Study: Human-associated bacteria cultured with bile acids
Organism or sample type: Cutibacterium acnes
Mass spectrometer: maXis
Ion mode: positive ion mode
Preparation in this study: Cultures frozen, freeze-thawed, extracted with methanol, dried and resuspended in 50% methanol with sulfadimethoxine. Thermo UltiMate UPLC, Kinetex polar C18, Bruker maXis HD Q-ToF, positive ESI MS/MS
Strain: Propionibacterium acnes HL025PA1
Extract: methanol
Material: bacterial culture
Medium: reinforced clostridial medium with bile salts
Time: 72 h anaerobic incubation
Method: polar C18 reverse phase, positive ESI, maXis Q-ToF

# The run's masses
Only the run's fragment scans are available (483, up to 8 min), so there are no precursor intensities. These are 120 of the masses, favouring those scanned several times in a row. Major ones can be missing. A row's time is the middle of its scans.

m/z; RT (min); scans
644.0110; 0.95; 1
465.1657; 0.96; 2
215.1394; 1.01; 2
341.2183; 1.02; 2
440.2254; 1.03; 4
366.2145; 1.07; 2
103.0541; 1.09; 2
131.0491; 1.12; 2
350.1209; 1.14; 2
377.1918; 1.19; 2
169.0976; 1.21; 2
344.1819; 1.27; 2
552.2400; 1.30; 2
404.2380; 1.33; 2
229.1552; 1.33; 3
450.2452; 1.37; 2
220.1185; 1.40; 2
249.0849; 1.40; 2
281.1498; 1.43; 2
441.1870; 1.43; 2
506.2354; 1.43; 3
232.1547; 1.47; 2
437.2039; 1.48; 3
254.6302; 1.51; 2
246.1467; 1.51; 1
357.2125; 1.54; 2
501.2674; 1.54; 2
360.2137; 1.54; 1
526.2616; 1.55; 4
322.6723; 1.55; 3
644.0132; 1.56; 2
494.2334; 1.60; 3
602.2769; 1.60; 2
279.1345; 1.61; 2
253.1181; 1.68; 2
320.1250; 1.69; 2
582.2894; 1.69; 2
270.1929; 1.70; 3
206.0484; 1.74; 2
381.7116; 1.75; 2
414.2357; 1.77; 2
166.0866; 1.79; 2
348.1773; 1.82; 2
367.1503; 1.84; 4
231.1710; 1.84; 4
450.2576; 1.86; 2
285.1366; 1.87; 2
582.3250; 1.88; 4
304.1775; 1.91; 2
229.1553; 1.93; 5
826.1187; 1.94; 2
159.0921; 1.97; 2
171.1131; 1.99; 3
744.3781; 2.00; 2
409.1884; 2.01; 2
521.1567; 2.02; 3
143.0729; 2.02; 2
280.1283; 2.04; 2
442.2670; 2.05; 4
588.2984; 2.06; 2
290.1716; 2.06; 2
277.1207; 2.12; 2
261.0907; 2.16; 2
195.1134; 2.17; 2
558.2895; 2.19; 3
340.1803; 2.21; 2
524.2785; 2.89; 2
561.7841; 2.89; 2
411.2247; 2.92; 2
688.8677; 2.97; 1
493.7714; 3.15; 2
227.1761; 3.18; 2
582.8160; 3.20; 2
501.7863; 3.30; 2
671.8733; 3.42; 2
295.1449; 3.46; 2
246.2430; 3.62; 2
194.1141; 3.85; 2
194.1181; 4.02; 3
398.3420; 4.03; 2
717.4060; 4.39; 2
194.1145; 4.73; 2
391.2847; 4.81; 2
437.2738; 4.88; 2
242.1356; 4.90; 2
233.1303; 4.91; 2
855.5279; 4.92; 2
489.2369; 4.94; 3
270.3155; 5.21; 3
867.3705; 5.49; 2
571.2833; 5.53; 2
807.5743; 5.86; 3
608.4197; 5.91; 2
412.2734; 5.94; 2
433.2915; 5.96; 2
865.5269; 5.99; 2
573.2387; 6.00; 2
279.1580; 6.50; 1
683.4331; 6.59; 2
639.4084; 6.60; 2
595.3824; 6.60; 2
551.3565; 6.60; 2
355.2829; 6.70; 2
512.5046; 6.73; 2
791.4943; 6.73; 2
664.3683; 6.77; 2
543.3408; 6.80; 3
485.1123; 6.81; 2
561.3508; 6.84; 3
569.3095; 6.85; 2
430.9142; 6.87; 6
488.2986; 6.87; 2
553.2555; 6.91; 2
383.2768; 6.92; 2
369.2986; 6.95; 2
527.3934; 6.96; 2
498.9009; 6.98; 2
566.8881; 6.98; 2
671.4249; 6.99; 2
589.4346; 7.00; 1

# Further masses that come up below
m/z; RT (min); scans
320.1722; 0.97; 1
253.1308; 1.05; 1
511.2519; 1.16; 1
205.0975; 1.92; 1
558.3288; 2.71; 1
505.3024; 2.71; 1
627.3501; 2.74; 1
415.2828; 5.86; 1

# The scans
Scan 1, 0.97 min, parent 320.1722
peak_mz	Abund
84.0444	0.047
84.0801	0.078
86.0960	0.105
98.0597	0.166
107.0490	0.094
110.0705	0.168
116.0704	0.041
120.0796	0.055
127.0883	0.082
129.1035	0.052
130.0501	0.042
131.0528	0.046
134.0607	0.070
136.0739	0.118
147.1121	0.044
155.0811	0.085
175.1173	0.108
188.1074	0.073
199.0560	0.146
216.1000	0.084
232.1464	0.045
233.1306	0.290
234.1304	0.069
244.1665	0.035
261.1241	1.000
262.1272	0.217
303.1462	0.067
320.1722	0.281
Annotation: [M+H]+ of C15H21N5O3; a weak lead is N=C(N)NCCCC1NC(=O)C(Cc2ccc(O)cc2)NC1=O or something close to it.
Annotated peaks:
  m/z 84.0444 C4H6NO+
  m/z 84.0801 C5H10N+
  m/z 86.0960 C5H12N+
  m/z 98.0597 C5H8NO+
  m/z 107.0490 C7H7O+
  m/z 110.0705 C5H8N3+
  m/z 116.0704 C5H10NO2+
  m/z 130.0501 C5H8NO3+ (loss of C10H14N4)
  m/z 134.0607 C8H8NO+ (loss of C7H14N4O2)
  m/z 136.0739 C6H8N4+•
  m/z 147.1121 C6H15N2O2+ (loss of C9H7N3O)
  m/z 155.0811 C7H11N2O2+ (loss of C8H11N3O)
  m/z 188.1074 C12H14NO+ (loss of C3H8N4O2)
  m/z 261.1241 C14H17N2O3+ (loss of CH5N3)
  m/z 303.1462 C15H19N4O3+ (loss of NH3)
  m/z 320.1722 C15H22N5O3+ (precursor)

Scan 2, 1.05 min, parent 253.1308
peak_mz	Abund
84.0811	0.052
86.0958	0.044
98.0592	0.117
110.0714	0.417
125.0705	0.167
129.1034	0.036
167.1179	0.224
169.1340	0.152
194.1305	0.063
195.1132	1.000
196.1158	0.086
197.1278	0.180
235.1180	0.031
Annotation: [M+H]+ of C11H16N4O3; a weak lead is Pro-His, O=C(O)C(Cc1cnc[nH]1)NC(=O)C1CCCN1 or something close to it. Likely class: Carboxylic acids and derivatives.
Structure candidates for C11H16N4O3 [M+H]+, most likely first:
  Pro-His, O=C(O)C(Cc1cnc[nH]1)NC(=O)C1CCCN1 (0.39)
  Histidylproline, NC(Cc1c[nH]cn1)C(=O)N1CCCC1C(=O)O (0.06)
  other (0.55)
Annotated peaks:
  m/z 84.0811 C5H10N+ (loss of C6H7N3O3)
  m/z 86.0958 C5H12N+ (loss of C6H5N3O3)
  m/z 98.0592 C5H8NO+ (loss of C6H9N3O2)
  m/z 110.0714 C5H8N3+ (loss of C6H9NO3)
  m/z 125.0705 C6H9N2O+ (loss of C5H8N2O2)
  m/z 167.1179 C9H15N2O+ (loss of C2H2N2O2)
  m/z 169.1340 C9H17N2O+ (loss of C2N2O2)
  m/z 195.1132 C10H15N2O2+ (loss of CH2N2O)
  m/z 197.1278 C10H17N2O2+ (loss of CN2O)

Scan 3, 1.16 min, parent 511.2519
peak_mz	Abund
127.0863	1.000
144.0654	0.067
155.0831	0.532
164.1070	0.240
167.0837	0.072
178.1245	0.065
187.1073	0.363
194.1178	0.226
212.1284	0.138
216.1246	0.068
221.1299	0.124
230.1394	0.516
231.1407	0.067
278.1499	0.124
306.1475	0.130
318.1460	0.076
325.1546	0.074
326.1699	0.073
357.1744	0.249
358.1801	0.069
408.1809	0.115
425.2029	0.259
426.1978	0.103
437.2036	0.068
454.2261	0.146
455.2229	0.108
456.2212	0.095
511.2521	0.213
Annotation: [M+H]+ of C22H34N6O8; a weak lead is CC(NC(=O)C1CCCN1C(=O)CNC(=O)C1CC(O)CN1C(=O)C1CCCN1C(=O)CN)C(=O)O or something close to it.
Annotated peaks:
  m/z 127.0863 C6H11N2O+
  m/z 144.0654 C6H10NO3+
  m/z 164.1070 C10H14NO+
  m/z 187.1073 C8H15N2O3+
  m/z 194.1178 C11H16NO2+
  m/z 212.1284 C11H18NO3+
  m/z 216.1246 C11H14N5+
  m/z 278.1499 C14H20N3O3+
  m/z 325.1546 C19H21N2O3+
  m/z 326.1699 C15H24N3O5+ (loss of C7H11N3O3)
  m/z 357.1744 C10H25N6O8+ (loss of C12H10)
  m/z 425.2029 C19H29N4O7+ (loss of C3H6N2O)
  m/z 426.1978 C18H28N5O7+ (loss of C4H7NO)
  m/z 437.2036 C20H29N4O7+ (loss of C2H6N2O)
  m/z 455.2229 C19H31N6O7+ (loss of C3H4O)
  m/z 511.2521 C22H35N6O8+ (precursor)

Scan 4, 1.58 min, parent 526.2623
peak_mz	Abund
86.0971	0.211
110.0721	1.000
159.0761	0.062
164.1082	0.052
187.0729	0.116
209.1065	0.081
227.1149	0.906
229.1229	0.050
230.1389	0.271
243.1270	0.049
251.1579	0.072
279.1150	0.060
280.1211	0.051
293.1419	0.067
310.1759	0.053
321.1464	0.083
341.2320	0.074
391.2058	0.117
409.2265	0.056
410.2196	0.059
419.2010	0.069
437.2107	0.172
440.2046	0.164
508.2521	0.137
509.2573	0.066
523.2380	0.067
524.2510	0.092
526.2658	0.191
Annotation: C22H36N7O8+; most likely C22H35N7O8 as [M+H]+. No structure assigned.
Structure candidates for C22H35N7O8 [M+H]+, most likely first:
  CC(C)CC(NC(=O)CNC(=O)C(N)CCC(=O)O)C(=O)NC(Cc1cnc[nH]1)C(=O)NC(C)C(=O)O (0.12)
  other (0.88)
Annotated peaks:
  m/z 86.0971 C5H12N+
  m/z 110.0721 C5H8N3+
  m/z 159.0761 C6H11N2O3+
  m/z 187.0729 C8H7N6+
  m/z 209.1065 C14H13N2+
  m/z 229.1229 C15H17O2+
  m/z 310.1759 C15H24N3O4+
  m/z 508.2521 C22H34N7O7+ (loss of H2O)
  m/z 526.2658 C22H36N7O8+ (precursor)

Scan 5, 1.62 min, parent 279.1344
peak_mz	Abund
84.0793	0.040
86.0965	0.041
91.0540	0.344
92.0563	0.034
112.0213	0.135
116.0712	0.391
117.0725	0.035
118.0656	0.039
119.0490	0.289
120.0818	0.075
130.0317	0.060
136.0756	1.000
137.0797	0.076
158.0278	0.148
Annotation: Level 3: C14H18N2O4 | [M+H]+ | tyrosyl-proline or isomer | NC(Cc1ccc(O)cc1)C(=O)N1CCCC1C(=O)O.
Annotated peaks:
  m/z 86.0965 C5H12N+ (loss of C9H7NO4)
  m/z 91.0540 C7H7+ (loss of C7H12N2O4)
  m/z 116.0712 C5H10NO2+ (loss of C9H9NO2)
  m/z 119.0490 C8H7O+ (loss of C6H12N2O3)
  m/z 136.0756 C8H10NO+ (loss of C6H9NO3)

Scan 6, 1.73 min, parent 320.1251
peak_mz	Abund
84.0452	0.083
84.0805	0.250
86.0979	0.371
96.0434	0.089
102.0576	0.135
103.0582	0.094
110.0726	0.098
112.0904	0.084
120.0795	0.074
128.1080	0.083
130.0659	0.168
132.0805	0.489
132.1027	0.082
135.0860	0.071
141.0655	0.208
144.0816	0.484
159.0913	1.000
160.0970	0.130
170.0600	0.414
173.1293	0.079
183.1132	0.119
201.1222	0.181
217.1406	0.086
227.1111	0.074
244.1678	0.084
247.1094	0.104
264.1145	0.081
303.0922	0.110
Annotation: [M+H]+ of C15H17N3O5; probably Tryptophyl-Aspartate, NC(Cc1c[nH]c2ccccc12)C(=O)NC(CC(=O)O)C(=O)O or a near isomer. Likely class: Carboxylic acids and derivatives. A better scan would help confirm this.
Annotated peaks:
  m/z 84.0452 C4H6NO+
  m/z 84.0805 C5H10N+
  m/z 130.0659 C9H8N+ (loss of C6H10N2O5)
  m/z 132.0805 C9H10N+ (loss of C6H8N2O5)
  m/z 141.0655 C6H9N2O2+ (loss of C9H9NO3)
  m/z 144.0816 C10H10N+ (loss of C5H8N2O5)
  m/z 159.0913 C10H11N2+ (loss of C5H7NO5)
  m/z 170.0600 C11H8NO+ (loss of C4H10N2O4)
  m/z 183.1132 C9H15N2O2+ (loss of C6H3NO3)

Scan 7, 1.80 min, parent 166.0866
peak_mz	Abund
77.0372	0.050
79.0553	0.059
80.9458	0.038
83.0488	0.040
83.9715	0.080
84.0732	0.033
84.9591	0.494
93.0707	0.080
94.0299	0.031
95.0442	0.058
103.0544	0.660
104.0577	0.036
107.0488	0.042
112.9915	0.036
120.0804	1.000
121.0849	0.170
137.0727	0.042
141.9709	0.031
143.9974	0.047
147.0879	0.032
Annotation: [M+H]+ of C9H11NO2, probably Phenylalanine, NC(Cc1ccccc1)C(=O)O. A better scan would help confirm this.
Structure candidates for C9H11NO2 [M+H]+, most likely first:
  Phenylalanine, NC(Cc1ccccc1)C(=O)O (0.81)
  other (0.19)
Annotated peaks:
  m/z 93.0707 C7H9+ from *Cc1ccccc1
  m/z 103.0544 C8H7+ (loss of CH5NO2)
  m/z 107.0488 C7H7O+ (loss of C2H5NO)
  m/z 120.0804 C8H10N+ phenylalanine immonium

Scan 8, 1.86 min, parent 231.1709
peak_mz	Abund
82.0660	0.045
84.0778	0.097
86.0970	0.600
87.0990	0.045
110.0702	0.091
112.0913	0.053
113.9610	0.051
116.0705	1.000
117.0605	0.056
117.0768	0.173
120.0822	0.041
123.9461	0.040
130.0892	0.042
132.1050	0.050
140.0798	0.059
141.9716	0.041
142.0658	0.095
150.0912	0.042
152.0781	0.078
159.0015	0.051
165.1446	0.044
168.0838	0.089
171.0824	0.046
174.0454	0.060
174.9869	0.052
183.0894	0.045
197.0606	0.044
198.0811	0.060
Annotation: C11H23N2O3+; most likely C11H22N2O3 as [M+H]+. No structure assigned. Likely class: Carboxylic acids and derivatives.
Annotated peaks:
  m/z 82.0660 C5H8N+ (loss of C6H15NO3)
  m/z 86.0970 C5H12N+ (loss of C6H11NO3)
  m/z 116.0705 C5H10NO2+ (loss of C6H13NO)
  m/z 150.0912 C9H12NO+

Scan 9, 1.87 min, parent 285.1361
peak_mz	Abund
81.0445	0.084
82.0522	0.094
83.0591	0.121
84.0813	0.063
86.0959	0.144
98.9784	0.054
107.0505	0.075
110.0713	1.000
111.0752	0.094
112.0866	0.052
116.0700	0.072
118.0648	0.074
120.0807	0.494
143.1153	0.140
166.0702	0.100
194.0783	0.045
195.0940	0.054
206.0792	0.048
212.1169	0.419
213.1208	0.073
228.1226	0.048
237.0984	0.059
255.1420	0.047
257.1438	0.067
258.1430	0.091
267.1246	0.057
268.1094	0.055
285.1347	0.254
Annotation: [M+H]+ of C15H16N4O2; a weak lead is CYCLO(-HIS-PHE), O=C1NC(Cc2cnc[nH]2)C(=O)NC1Cc1ccccc1 or something close to it.
Annotated peaks:
  m/z 81.0445 C4H5N2+
  m/z 84.0813 C5H10N+
  m/z 86.0959 C5H12N+ (loss of C10H5N3O2)
  m/z 110.0713 C5H8N3+ (loss of C10H9NO2)
  m/z 112.0866 C5H10N3+ (loss of C10H7NO2)
  m/z 116.0700 C5H10NO2+ (loss of C10H7N3)
  m/z 118.0648 C8H8N+ (loss of C7H9N3O2)
  m/z 120.0807 C8H10N+ (loss of C7H7N3O2)
  m/z 212.1169 C13H14N3+ (loss of C2H3NO2)
  m/z 267.1246 C15H15N4O+ (loss of H2O)
  m/z 268.1094 C15H14N3O2+ (loss of NH3)
  m/z 285.1347 C15H17N4O2+ (precursor)

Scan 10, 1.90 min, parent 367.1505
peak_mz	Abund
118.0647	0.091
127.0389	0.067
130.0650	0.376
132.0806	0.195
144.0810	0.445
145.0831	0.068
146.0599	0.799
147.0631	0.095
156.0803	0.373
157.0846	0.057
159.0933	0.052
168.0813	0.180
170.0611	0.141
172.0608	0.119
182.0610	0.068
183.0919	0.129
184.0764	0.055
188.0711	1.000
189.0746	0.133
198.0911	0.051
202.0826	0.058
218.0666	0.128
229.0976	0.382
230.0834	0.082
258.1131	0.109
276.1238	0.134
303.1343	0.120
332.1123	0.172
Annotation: C17H22N2O7, seen as [M+H]+. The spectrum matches 1-beta-D-Glucopyranosyl-L-tryptophan, NC(Cc1cn(C2OC(CO)C(O)C(O)C2O)c2ccccc12)C(=O)O (MSI level 2).
Annotated peaks:
  m/z 118.0647 C8H8N+
  m/z 130.0650 C9H8N+ indolylmethyl (quinolinium)
  m/z 132.0806 C9H10N+
  m/z 144.0810 C10H10N+
  m/z 146.0599 C9H8NO+
  m/z 156.0803 C11H10N+
  m/z 168.0813 C12H10N+ (loss of C5H13NO7)
  m/z 172.0608 C7H10NO4+ (loss of C10H13NO3)
  m/z 182.0610 C12H8NO+
  m/z 183.0919 C12H11N2+ (loss of C5H12O7)
  m/z 184.0764 C12H10NO+ (loss of C5H13NO6)
  m/z 188.0711 C11H10NO2+ (loss of C6H13NO5)
  m/z 198.0911 C13H12NO+ (loss of C4H11NO6)
  m/z 218.0666 C8H12NO6+ (loss of C9H11NO)
  m/z 229.0976 C13H13N2O2+ (loss of C4H10O5)
  m/z 258.1131 C15H16NO3+ (loss of C2H7NO4)
  m/z 276.1238 C15H18NO4+ (loss of C2H5NO3)
  m/z 303.1343 C16H19N2O4+ (loss of CH2O2 + H2O)
  m/z 332.1123 C17H18NO6+ (loss of H2O + NH3)

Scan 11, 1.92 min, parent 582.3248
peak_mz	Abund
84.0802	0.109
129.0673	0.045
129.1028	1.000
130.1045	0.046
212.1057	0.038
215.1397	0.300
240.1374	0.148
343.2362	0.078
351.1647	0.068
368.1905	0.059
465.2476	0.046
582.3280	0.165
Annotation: C26H44N7O8+; most likely C26H43N7O8 as [M+H]+. No structure assigned.
Annotated peaks:
  m/z 84.0802 C5H10N+
  m/z 129.1028 C6H13N2O+
  m/z 215.1397 C10H19N2O3+
  m/z 240.1374 C16H18NO+
  m/z 582.3280 C26H44N7O8+ (precursor)

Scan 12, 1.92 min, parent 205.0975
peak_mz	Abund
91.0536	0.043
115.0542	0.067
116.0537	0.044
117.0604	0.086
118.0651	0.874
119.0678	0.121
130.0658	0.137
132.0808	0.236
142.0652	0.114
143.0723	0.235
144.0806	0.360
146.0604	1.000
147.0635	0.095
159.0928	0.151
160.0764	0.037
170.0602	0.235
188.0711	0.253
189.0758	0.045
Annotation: Level 2: Tryptophan | C11H12N2O2 | [M+H]+ | O=C(O)C(N)Cc1c[nH]c2ccccc12.
Annotated peaks:
  m/z 91.0536 C7H7+ (loss of C4H6N2O2)
  m/z 115.0542 C9H7+ (loss of C2H6N2O2)
  m/z 118.0651 C8H8N+ from *c1c[nH]c2ccccc12
  m/z 130.0658 C9H8N+ indolylmethyl (quinolinium)
  m/z 132.0808 C9H10N+ from *Cc1c[nH]c2ccccc12
  m/z 142.0652 C10H8N+ (loss of CH5NO2)
  m/z 143.0723 C10H9N+•
  m/z 144.0806 C10H10N+ (loss of CH3NO2)
  m/z 146.0604 C9H8NO+ (loss of C2H5NO)
  m/z 170.0602 C11H8NO+ (loss of H2O + NH3)
  m/z 188.0711 C11H10NO2+ (loss of NH3)

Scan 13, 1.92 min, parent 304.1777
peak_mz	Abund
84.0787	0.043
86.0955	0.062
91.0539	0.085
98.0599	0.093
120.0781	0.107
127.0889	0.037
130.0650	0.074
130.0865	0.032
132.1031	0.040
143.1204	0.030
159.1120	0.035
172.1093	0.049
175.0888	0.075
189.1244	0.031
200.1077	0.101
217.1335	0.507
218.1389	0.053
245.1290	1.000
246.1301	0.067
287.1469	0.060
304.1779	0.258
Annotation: [M+H]+ of C15H21N5O2; probably N=C(N)NCCCC1NC(=O)C(Cc2ccccc2)NC1=O or a near isomer.
Annotated peaks:
  m/z 86.0955 C5H12N+
  m/z 91.0539 C7H7+
  m/z 98.0599 C5H8NO+
  m/z 130.0650 C9H8N+ (loss of C6H14N4O2)
  m/z 200.1077 C13H14NO+ (loss of C2H8N4O)
  m/z 217.1335 C13H17N2O+ (loss of C2H5N3O)
  m/z 245.1290 C14H17N2O2+ (loss of CH5N3)
  m/z 304.1779 C15H22N5O2+ (precursor)

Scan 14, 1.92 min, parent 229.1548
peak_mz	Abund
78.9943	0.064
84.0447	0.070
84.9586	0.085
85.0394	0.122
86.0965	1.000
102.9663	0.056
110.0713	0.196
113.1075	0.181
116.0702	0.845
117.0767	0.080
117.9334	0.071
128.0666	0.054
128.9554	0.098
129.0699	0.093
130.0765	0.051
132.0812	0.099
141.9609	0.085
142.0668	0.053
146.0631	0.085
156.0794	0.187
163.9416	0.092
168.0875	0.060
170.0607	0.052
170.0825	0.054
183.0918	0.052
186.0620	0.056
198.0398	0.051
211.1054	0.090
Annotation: C11H21N2O3+; most likely C11H20N2O3 as [M+H]+. No structure assigned.
Structure candidates for C11H20N2O3 [M+H]+, most likely first:
  H-Ile-Pro-OH, CCC(C)C(N)C(=O)N1CCCC1C(=O)O (0.11)
  Leucylproline, CC(C)CC(N)C(=O)N1CCCC1C(=O)O (0.08)
  other (0.81)
Annotated peaks:
  m/z 84.0447 C4H6NO+ (loss of C7H15NO2)
  m/z 85.0394 C3H5N2O+ (loss of C8H16O2)
  m/z 86.0965 C5H12N+ (loss of C6H9NO3)
  m/z 113.1075 C6H13N2+ (loss of C5H8O3)
  m/z 116.0702 C5H10NO2+ (loss of C6H11NO)
  m/z 129.0699 C10H9+
  m/z 132.0812 C9H10N+

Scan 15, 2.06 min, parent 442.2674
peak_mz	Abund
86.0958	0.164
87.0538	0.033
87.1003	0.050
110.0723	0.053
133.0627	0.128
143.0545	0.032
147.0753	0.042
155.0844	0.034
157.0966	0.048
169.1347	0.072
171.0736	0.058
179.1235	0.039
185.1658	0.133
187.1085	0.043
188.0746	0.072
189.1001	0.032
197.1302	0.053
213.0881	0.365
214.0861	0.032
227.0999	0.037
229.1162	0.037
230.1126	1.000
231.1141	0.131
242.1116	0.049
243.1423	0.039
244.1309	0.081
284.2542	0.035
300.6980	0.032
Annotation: C20H36N5O6+; most likely C20H35N5O6 as [M+H]+. No structure assigned.
Structure candidates for C20H35N5O6 [M+H]+, most likely first:
  CC(C)CC(N)C(=O)NC(C(=O)N1CCCC1C(=O)NC(CC(N)=O)C(=O)O)C(C)C (in silico) (0.09)
  CCC(C)C(N)C(=O)NC(C(=O)N1CCCC1C(=O)NC(CC(N)=O)C(=O)O)C(C)C (in silico) (0.06)
  other (0.85)
Annotated peaks:
  m/z 86.0958 C5H12N+
  m/z 133.0627 C7H7N3+•
  m/z 157.0966 C7H13N2O2+
  m/z 185.1658 C10H21N2O+
  m/z 187.1085 C8H15N2O3+
  m/z 213.0881 C9H13N2O4+
  m/z 230.1126 C9H16N3O4+

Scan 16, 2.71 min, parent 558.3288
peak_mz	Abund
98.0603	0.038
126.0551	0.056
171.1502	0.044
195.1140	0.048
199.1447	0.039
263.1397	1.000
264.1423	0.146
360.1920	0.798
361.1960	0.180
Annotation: [M+H]+ of C29H43N5O6; probably CC(C)C(N)C(=O)NC(C(=O)N1CCCC1C(=O)N1CCCC1C(=O)NC(Cc1ccccc1)C(=O)O)C(C)C or a near isomer.
Annotated peaks:
  m/z 126.0551 C6H8NO2+
  m/z 195.1140 C10H15N2O2+
  m/z 263.1397 C14H19N2O3+
  m/z 360.1920 C19H26N3O4+ (loss of C10H18N2O2)

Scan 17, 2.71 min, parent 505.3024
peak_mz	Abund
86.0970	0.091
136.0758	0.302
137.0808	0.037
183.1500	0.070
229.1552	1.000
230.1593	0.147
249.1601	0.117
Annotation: [M+H]+ of C26H40N4O6; a weak lead is CCC(C)C(NC(=O)C1CCCN1C(=O)C(NC(=O)C(N)Cc1ccc(O)cc1)C(C)CC)C(=O)O or something close to it.
Structure candidates for C26H40N4O6 [M+H]+, most likely first:
  CCC(C)C(NC(=O)C1CCCN1C(=O)C(NC(=O)C(N)Cc1ccc(O)cc1)C(C)CC)C(=O)O (0.38)
  CCC(C)C(NC(=O)C1CCCN1C(=O)C(CC(C)C)NC(=O)C(N)Cc1ccc(O)cc1)C(=O)O (in silico) (0.03)
  CCC(C)C(NC(=O)C(N)Cc1ccc(O)cc1)C(=O)N1CCCC1C(=O)NC(CC(C)C)C(=O)O (in silico) (0.03)
  other (0.56)
Annotated peaks:
  m/z 86.0970 C5H12N+
  m/z 136.0758 C8H10NO+
  m/z 183.1500 C10H19N2O+
  m/z 229.1552 C11H21N2O3+
  m/z 249.1601 C14H21N2O2+

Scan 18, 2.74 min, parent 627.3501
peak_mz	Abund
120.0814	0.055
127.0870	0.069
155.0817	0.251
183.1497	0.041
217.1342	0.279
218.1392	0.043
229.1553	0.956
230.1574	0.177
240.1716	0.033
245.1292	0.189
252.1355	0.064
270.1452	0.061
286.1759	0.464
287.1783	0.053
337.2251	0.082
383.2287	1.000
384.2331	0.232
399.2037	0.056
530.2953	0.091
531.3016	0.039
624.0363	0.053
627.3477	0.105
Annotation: [M+H]+ of C32H46N6O7; probably Isoleucine, L-prolyl-phenylalanyl-prolylglycyl-prolyl-, CCC(C)C(NC(=O)C1CCCN1C(=O)CNC(=O)C1CCCN1C(=O)C(Cc1ccccc1)NC(=O)C1CCCN1)C(=O)O or a near isomer.
Annotated peaks:
  m/z 120.0814 C8H10N+
  m/z 127.0870 C6H11N2O+
  m/z 155.0817 C7H11N2O2+
  m/z 183.1497 C10H19N2O+
  m/z 217.1342 C13H17N2O+
  m/z 229.1553 C11H21N2O3+
  m/z 245.1292 C14H17N2O2+
  m/z 270.1452 C12H20N3O4+
  m/z 286.1759 C13H24N3O4+
  m/z 383.2287 C18H31N4O5+
  m/z 399.2037 C21H27N4O4+
  m/z 530.2953 C27H40N5O6+ (loss of C5H7NO)
  m/z 627.3477 C32H47N6O7+ (precursor)

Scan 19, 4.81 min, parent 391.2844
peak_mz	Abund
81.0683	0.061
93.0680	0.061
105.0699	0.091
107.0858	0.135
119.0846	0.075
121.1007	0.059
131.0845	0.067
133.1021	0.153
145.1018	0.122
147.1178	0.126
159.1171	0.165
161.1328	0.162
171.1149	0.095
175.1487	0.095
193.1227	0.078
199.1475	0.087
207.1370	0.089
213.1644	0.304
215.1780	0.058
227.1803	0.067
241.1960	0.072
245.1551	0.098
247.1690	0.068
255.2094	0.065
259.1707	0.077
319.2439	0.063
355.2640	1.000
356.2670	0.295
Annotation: C24H40O5, seen as [M+H-H2O]+. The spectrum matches cholic acid, C1C(O)C2C(CC(O)C3(C)C(C(C)CCC(=O)O)CCC23)C2(C)CCC(O)CC12 (MSI level 2). Alternative with the same formula: CC(CCC(=O)O)C1CCC2(O)C3C(O)CC4CC(O)CCC4(C)C3CCC12C.
Annotated peaks:
  m/z 105.0699 C8H9+
  m/z 107.0858 C8H11+
  m/z 119.0846 C9H11+
  m/z 121.1007 C9H13+
  m/z 131.0845 C10H11+
  m/z 133.1021 C10H13+
  m/z 145.1018 C11H13+
  m/z 159.1171 C12H15+
  m/z 161.1328 C12H17+
  m/z 175.1487 C13H19+
  m/z 193.1227 C12H17O2+ (loss of C12H22O2)
  m/z 199.1475 C15H19+ (loss of C9H20O4)
  m/z 207.1370 C13H19O2+ (loss of C11H20O2)
  m/z 213.1644 C16H21+ (loss of C8H18O4)
  m/z 227.1803 C17H23+ (loss of C7H16O4)
  m/z 241.1960 C18H25+ (loss of C6H14O4)
  m/z 245.1551 C16H21O2+ (loss of C8H18O2)
  m/z 247.1690 C16H23O2+ (loss of C8H16O2)
  m/z 255.2094 C19H27+ (loss of C5H12O4)
  m/z 259.1707 C17H23O2+ (loss of C7H16O2)
  m/z 355.2640 C24H35O2+ (loss of 2 H2O)

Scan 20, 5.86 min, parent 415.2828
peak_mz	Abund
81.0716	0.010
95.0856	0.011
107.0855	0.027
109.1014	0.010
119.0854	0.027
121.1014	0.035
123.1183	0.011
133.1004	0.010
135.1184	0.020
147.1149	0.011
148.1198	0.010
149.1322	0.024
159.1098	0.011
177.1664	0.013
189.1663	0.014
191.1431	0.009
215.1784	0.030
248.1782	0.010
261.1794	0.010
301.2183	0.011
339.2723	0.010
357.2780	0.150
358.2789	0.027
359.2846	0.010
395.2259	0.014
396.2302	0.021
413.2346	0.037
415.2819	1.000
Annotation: [M+Na]+ of C24H40O4; a weak lead is ChenoDeoxyCholic acid, CC(CCC(=O)O)C1CCC2C3C(O)CC4CC(O)CCC4(C)C3CCC12C or something close to it.
Structure candidates for C24H40O4 [M+Na]+, most likely first:
  ChenoDeoxyCholic acid, CC(CCC(=O)O)C1CCC2C3C(O)CC4CC(O)CCC4(C)C3CCC12C (0.10)
  Deoxycholic acid, CC(CCC(=O)O)C1CCC2C3CCC4CC(O)CCC4(C)C3CC(O)C12C (0.10)
  1beta,3alpha-Dihydroxy-5beta-cholan-24-oic Acid, CC(CCC(=O)O)C1CCC2C3CCC4CC(O)CC(O)C4(C)C3CCC12C (0.03)
  other (0.77)
Annotated peaks:
  m/z 95.0856 C7H11+
  m/z 107.0855 C8H11+
  m/z 109.1014 C8H13+
  m/z 119.0854 C9H11+
  m/z 121.1014 C9H13+
  m/z 133.1004 C10H13+
  m/z 149.1322 C11H17+
  m/z 191.1431 C13H19O+
  m/z 215.1784 C16H23+
  m/z 415.2819 C24H40NaO4+ (precursor)

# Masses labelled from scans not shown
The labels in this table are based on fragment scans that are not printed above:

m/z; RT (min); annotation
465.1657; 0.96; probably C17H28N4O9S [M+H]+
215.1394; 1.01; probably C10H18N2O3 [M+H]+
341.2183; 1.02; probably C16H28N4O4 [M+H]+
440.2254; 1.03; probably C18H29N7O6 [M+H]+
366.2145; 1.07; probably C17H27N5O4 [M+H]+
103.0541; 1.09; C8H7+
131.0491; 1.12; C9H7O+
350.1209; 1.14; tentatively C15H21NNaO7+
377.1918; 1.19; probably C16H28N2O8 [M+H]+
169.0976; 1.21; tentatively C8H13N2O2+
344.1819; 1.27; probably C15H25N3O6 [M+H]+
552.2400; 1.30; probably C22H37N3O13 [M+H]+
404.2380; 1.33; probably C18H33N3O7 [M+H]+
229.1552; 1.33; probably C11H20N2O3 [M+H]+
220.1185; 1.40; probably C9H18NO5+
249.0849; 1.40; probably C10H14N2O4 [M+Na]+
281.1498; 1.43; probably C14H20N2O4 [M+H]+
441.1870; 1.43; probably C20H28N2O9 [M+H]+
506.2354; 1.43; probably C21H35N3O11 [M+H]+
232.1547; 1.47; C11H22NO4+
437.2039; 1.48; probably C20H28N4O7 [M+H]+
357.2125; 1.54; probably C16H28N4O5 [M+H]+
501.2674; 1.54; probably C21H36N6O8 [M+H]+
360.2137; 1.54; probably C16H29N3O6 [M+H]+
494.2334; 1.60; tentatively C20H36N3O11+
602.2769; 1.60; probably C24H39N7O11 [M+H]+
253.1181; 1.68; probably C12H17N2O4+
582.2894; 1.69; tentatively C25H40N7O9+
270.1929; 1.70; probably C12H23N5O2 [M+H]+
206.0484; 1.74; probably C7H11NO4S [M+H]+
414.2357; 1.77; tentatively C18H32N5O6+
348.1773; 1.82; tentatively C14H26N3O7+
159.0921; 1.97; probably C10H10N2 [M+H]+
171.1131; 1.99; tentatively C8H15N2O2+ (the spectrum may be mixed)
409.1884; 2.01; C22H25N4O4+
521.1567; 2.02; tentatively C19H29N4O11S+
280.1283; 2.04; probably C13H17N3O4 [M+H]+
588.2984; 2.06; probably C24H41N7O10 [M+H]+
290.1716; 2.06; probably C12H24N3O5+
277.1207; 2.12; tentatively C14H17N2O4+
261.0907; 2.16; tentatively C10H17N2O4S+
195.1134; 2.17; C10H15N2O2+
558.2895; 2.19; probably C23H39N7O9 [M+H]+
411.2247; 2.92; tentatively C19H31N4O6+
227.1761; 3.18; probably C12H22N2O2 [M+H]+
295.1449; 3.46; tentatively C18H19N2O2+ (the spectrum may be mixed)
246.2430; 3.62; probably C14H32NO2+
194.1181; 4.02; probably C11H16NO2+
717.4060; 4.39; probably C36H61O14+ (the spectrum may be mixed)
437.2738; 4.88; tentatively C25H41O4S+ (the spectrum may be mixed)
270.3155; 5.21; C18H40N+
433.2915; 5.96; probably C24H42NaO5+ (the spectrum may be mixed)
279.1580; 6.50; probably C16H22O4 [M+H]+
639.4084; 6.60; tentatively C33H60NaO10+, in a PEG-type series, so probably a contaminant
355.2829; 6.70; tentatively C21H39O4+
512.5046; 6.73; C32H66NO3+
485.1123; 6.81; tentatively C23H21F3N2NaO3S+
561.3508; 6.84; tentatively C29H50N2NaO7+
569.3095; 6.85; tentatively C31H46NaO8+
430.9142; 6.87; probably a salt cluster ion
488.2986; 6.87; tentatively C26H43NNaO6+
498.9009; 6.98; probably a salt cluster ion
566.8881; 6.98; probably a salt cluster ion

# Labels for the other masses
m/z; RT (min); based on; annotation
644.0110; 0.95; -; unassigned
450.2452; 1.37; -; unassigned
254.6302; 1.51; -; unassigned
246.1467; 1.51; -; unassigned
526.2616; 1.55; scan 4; probably C22H35N7O8 [M+H]+
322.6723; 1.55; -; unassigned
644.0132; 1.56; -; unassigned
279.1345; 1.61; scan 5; tentatively tyrosyl-proline or an isomer, C14H18N2O4 [M+H]+
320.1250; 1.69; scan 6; likely Tryptophyl-Aspartate or an isomer, C15H17N3O5 [M+H]+
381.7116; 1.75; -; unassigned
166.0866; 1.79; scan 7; likely Phenylalanine, C9H11NO2 [M+H]+
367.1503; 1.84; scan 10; putatively 1-beta-D-Glucopyranosyl-L-tryptophan, C17H22N2O7 [M+H]+
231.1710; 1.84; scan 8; probably C11H22N2O3 [M+H]+
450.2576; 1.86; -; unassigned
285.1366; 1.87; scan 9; tentatively CYCLO(-HIS-PHE) or an isomer, C15H16N4O2 [M+H]+
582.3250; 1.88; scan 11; probably C26H43N7O8 [M+H]+
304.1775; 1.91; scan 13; likely N=C(N)NCCCC1NC(=O)C(Cc2ccccc2)NC1=O or an isomer, C15H21N5O2 [M+H]+
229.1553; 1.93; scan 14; probably C11H20N2O3 [M+H]+
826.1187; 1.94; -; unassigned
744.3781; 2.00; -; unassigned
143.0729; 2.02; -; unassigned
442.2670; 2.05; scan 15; probably C20H35N5O6 [M+H]+
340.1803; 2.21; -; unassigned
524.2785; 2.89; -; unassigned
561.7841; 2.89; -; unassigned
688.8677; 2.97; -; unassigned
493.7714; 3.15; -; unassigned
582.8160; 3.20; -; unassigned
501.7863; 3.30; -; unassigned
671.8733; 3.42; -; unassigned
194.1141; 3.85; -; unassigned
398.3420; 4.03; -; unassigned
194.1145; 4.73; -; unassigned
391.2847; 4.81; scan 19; putatively cholic acid or an isomer, C24H40O5 [M+H-H2O]+
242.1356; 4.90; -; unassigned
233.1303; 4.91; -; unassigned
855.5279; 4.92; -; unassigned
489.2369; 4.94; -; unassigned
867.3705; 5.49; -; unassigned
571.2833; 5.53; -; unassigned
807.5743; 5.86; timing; probably [2M+Na]+ of the molecule that gives 415.2828 (tentatively ChenoDeoxyCholic acid or an isomer)
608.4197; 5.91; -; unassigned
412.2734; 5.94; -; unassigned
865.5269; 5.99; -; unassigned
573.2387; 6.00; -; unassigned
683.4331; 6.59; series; likely a PEG-type polymer or detergent, in a series 44.026 Da apart in neutral mass
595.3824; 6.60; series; likely a PEG-type polymer or detergent, in a series 44.026 Da apart in neutral mass
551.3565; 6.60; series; likely a PEG-type polymer or detergent, in a series 44.026 Da apart in neutral mass
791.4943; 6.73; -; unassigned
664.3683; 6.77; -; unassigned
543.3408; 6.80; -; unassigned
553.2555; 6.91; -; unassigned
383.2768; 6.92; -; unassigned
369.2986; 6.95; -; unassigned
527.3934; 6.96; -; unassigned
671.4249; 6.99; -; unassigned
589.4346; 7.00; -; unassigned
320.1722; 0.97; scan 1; tentatively N=C(N)NCCCC1NC(=O)C(Cc2ccc(O)cc2)NC1=O or an isomer, C15H21N5O3 [M+H]+
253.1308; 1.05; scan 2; tentatively Pro-His or an isomer, C11H16N4O3 [M+H]+
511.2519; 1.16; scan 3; tentatively CC(NC(=O)C1CCCN1C(=O)CNC(=O)C1CC(O)CN1C(=O)C1CCCN1C(=O)CN)C(=O)O or an isomer, C22H34N6O8 [M+H]+
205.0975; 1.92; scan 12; putatively Tryptophan, C11H12N2O2 [M+H]+
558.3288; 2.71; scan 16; likely CC(C)C(N)C(=O)NC(C(=O)N1CCCC1C(=O)N1CCCC1C(=O)NC(Cc1ccccc1)C(=O)O)C(C)C or an isomer, C29H43N5O6 [M+H]+
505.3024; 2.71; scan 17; tentatively CCC(C)C(NC(=O)C1CCCN1C(=O)C(NC(=O)C(N)Cc1ccc(O)cc1)C(C)CC)C(=O)O or an isomer, C26H40N4O6 [M+H]+
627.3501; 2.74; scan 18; likely Isoleucine, L-prolyl-phenylalanyl-prolylglycyl-prolyl- or an isomer, C32H46N6O7 [M+H]+
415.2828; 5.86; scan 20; tentatively ChenoDeoxyCholic acid or an isomer, C24H40O4 [M+Na]+

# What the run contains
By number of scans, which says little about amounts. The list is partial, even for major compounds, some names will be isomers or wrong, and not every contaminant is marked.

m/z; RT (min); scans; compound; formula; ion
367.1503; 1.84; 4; putatively 1-beta-D-Glucopyranosyl-L-tryptophan; C17H22N2O7; [M+H]+
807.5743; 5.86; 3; tentatively ChenoDeoxyCholic acid or an isomer; C24H40O4; probably [2M+Na]+
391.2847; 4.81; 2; putatively cholic acid or an isomer; C24H40O5; [M+H-H2O]+
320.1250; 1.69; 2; likely Tryptophyl-Aspartate or an isomer; C15H17N3O5; [M+H]+
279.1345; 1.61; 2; tentatively tyrosyl-proline or an isomer; C14H18N2O4; [M+H]+
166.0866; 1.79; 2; likely Phenylalanine; C9H11NO2; [M+H]+
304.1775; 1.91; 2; likely N=C(N)NCCCC1NC(=O)C(Cc2ccccc2)NC1=O or an isomer; C15H21N5O2; [M+H]+
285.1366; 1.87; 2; tentatively CYCLO(-HIS-PHE) or an isomer; C15H16N4O2; [M+H]+
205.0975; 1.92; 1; putatively Tryptophan; C11H12N2O2; [M+H]+
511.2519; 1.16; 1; tentatively CC(NC(=O)C1CCCN1C(=O)CNC(=O)C1CC(O)CN1C(=O)C1CCCN1C(=O)CN)C(=O)O or an isomer; C22H34N6O8; [M+H]+
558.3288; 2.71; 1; likely CC(C)C(N)C(=O)NC(C(=O)N1CCCC1C(=O)N1CCCC1C(=O)NC(Cc1ccccc1)C(=O)O)C(C)C or an isomer; C29H43N5O6; [M+H]+
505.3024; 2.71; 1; tentatively CCC(C)C(NC(=O)C1CCCN1C(=O)C(NC(=O)C(N)Cc1ccc(O)cc1)C(C)CC)C(=O)O or an isomer; C26H40N4O6; [M+H]+
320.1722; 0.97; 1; tentatively N=C(N)NCCCC1NC(=O)C(Cc2ccc(O)cc2)NC1=O or an isomer; C15H21N5O3; [M+H]+
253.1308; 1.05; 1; tentatively Pro-His or an isomer; C11H16N4O3; [M+H]+
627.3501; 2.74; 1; likely Isoleucine, L-prolyl-phenylalanyl-prolylglycyl-prolyl- or an isomer; C32H46N6O7; [M+H]+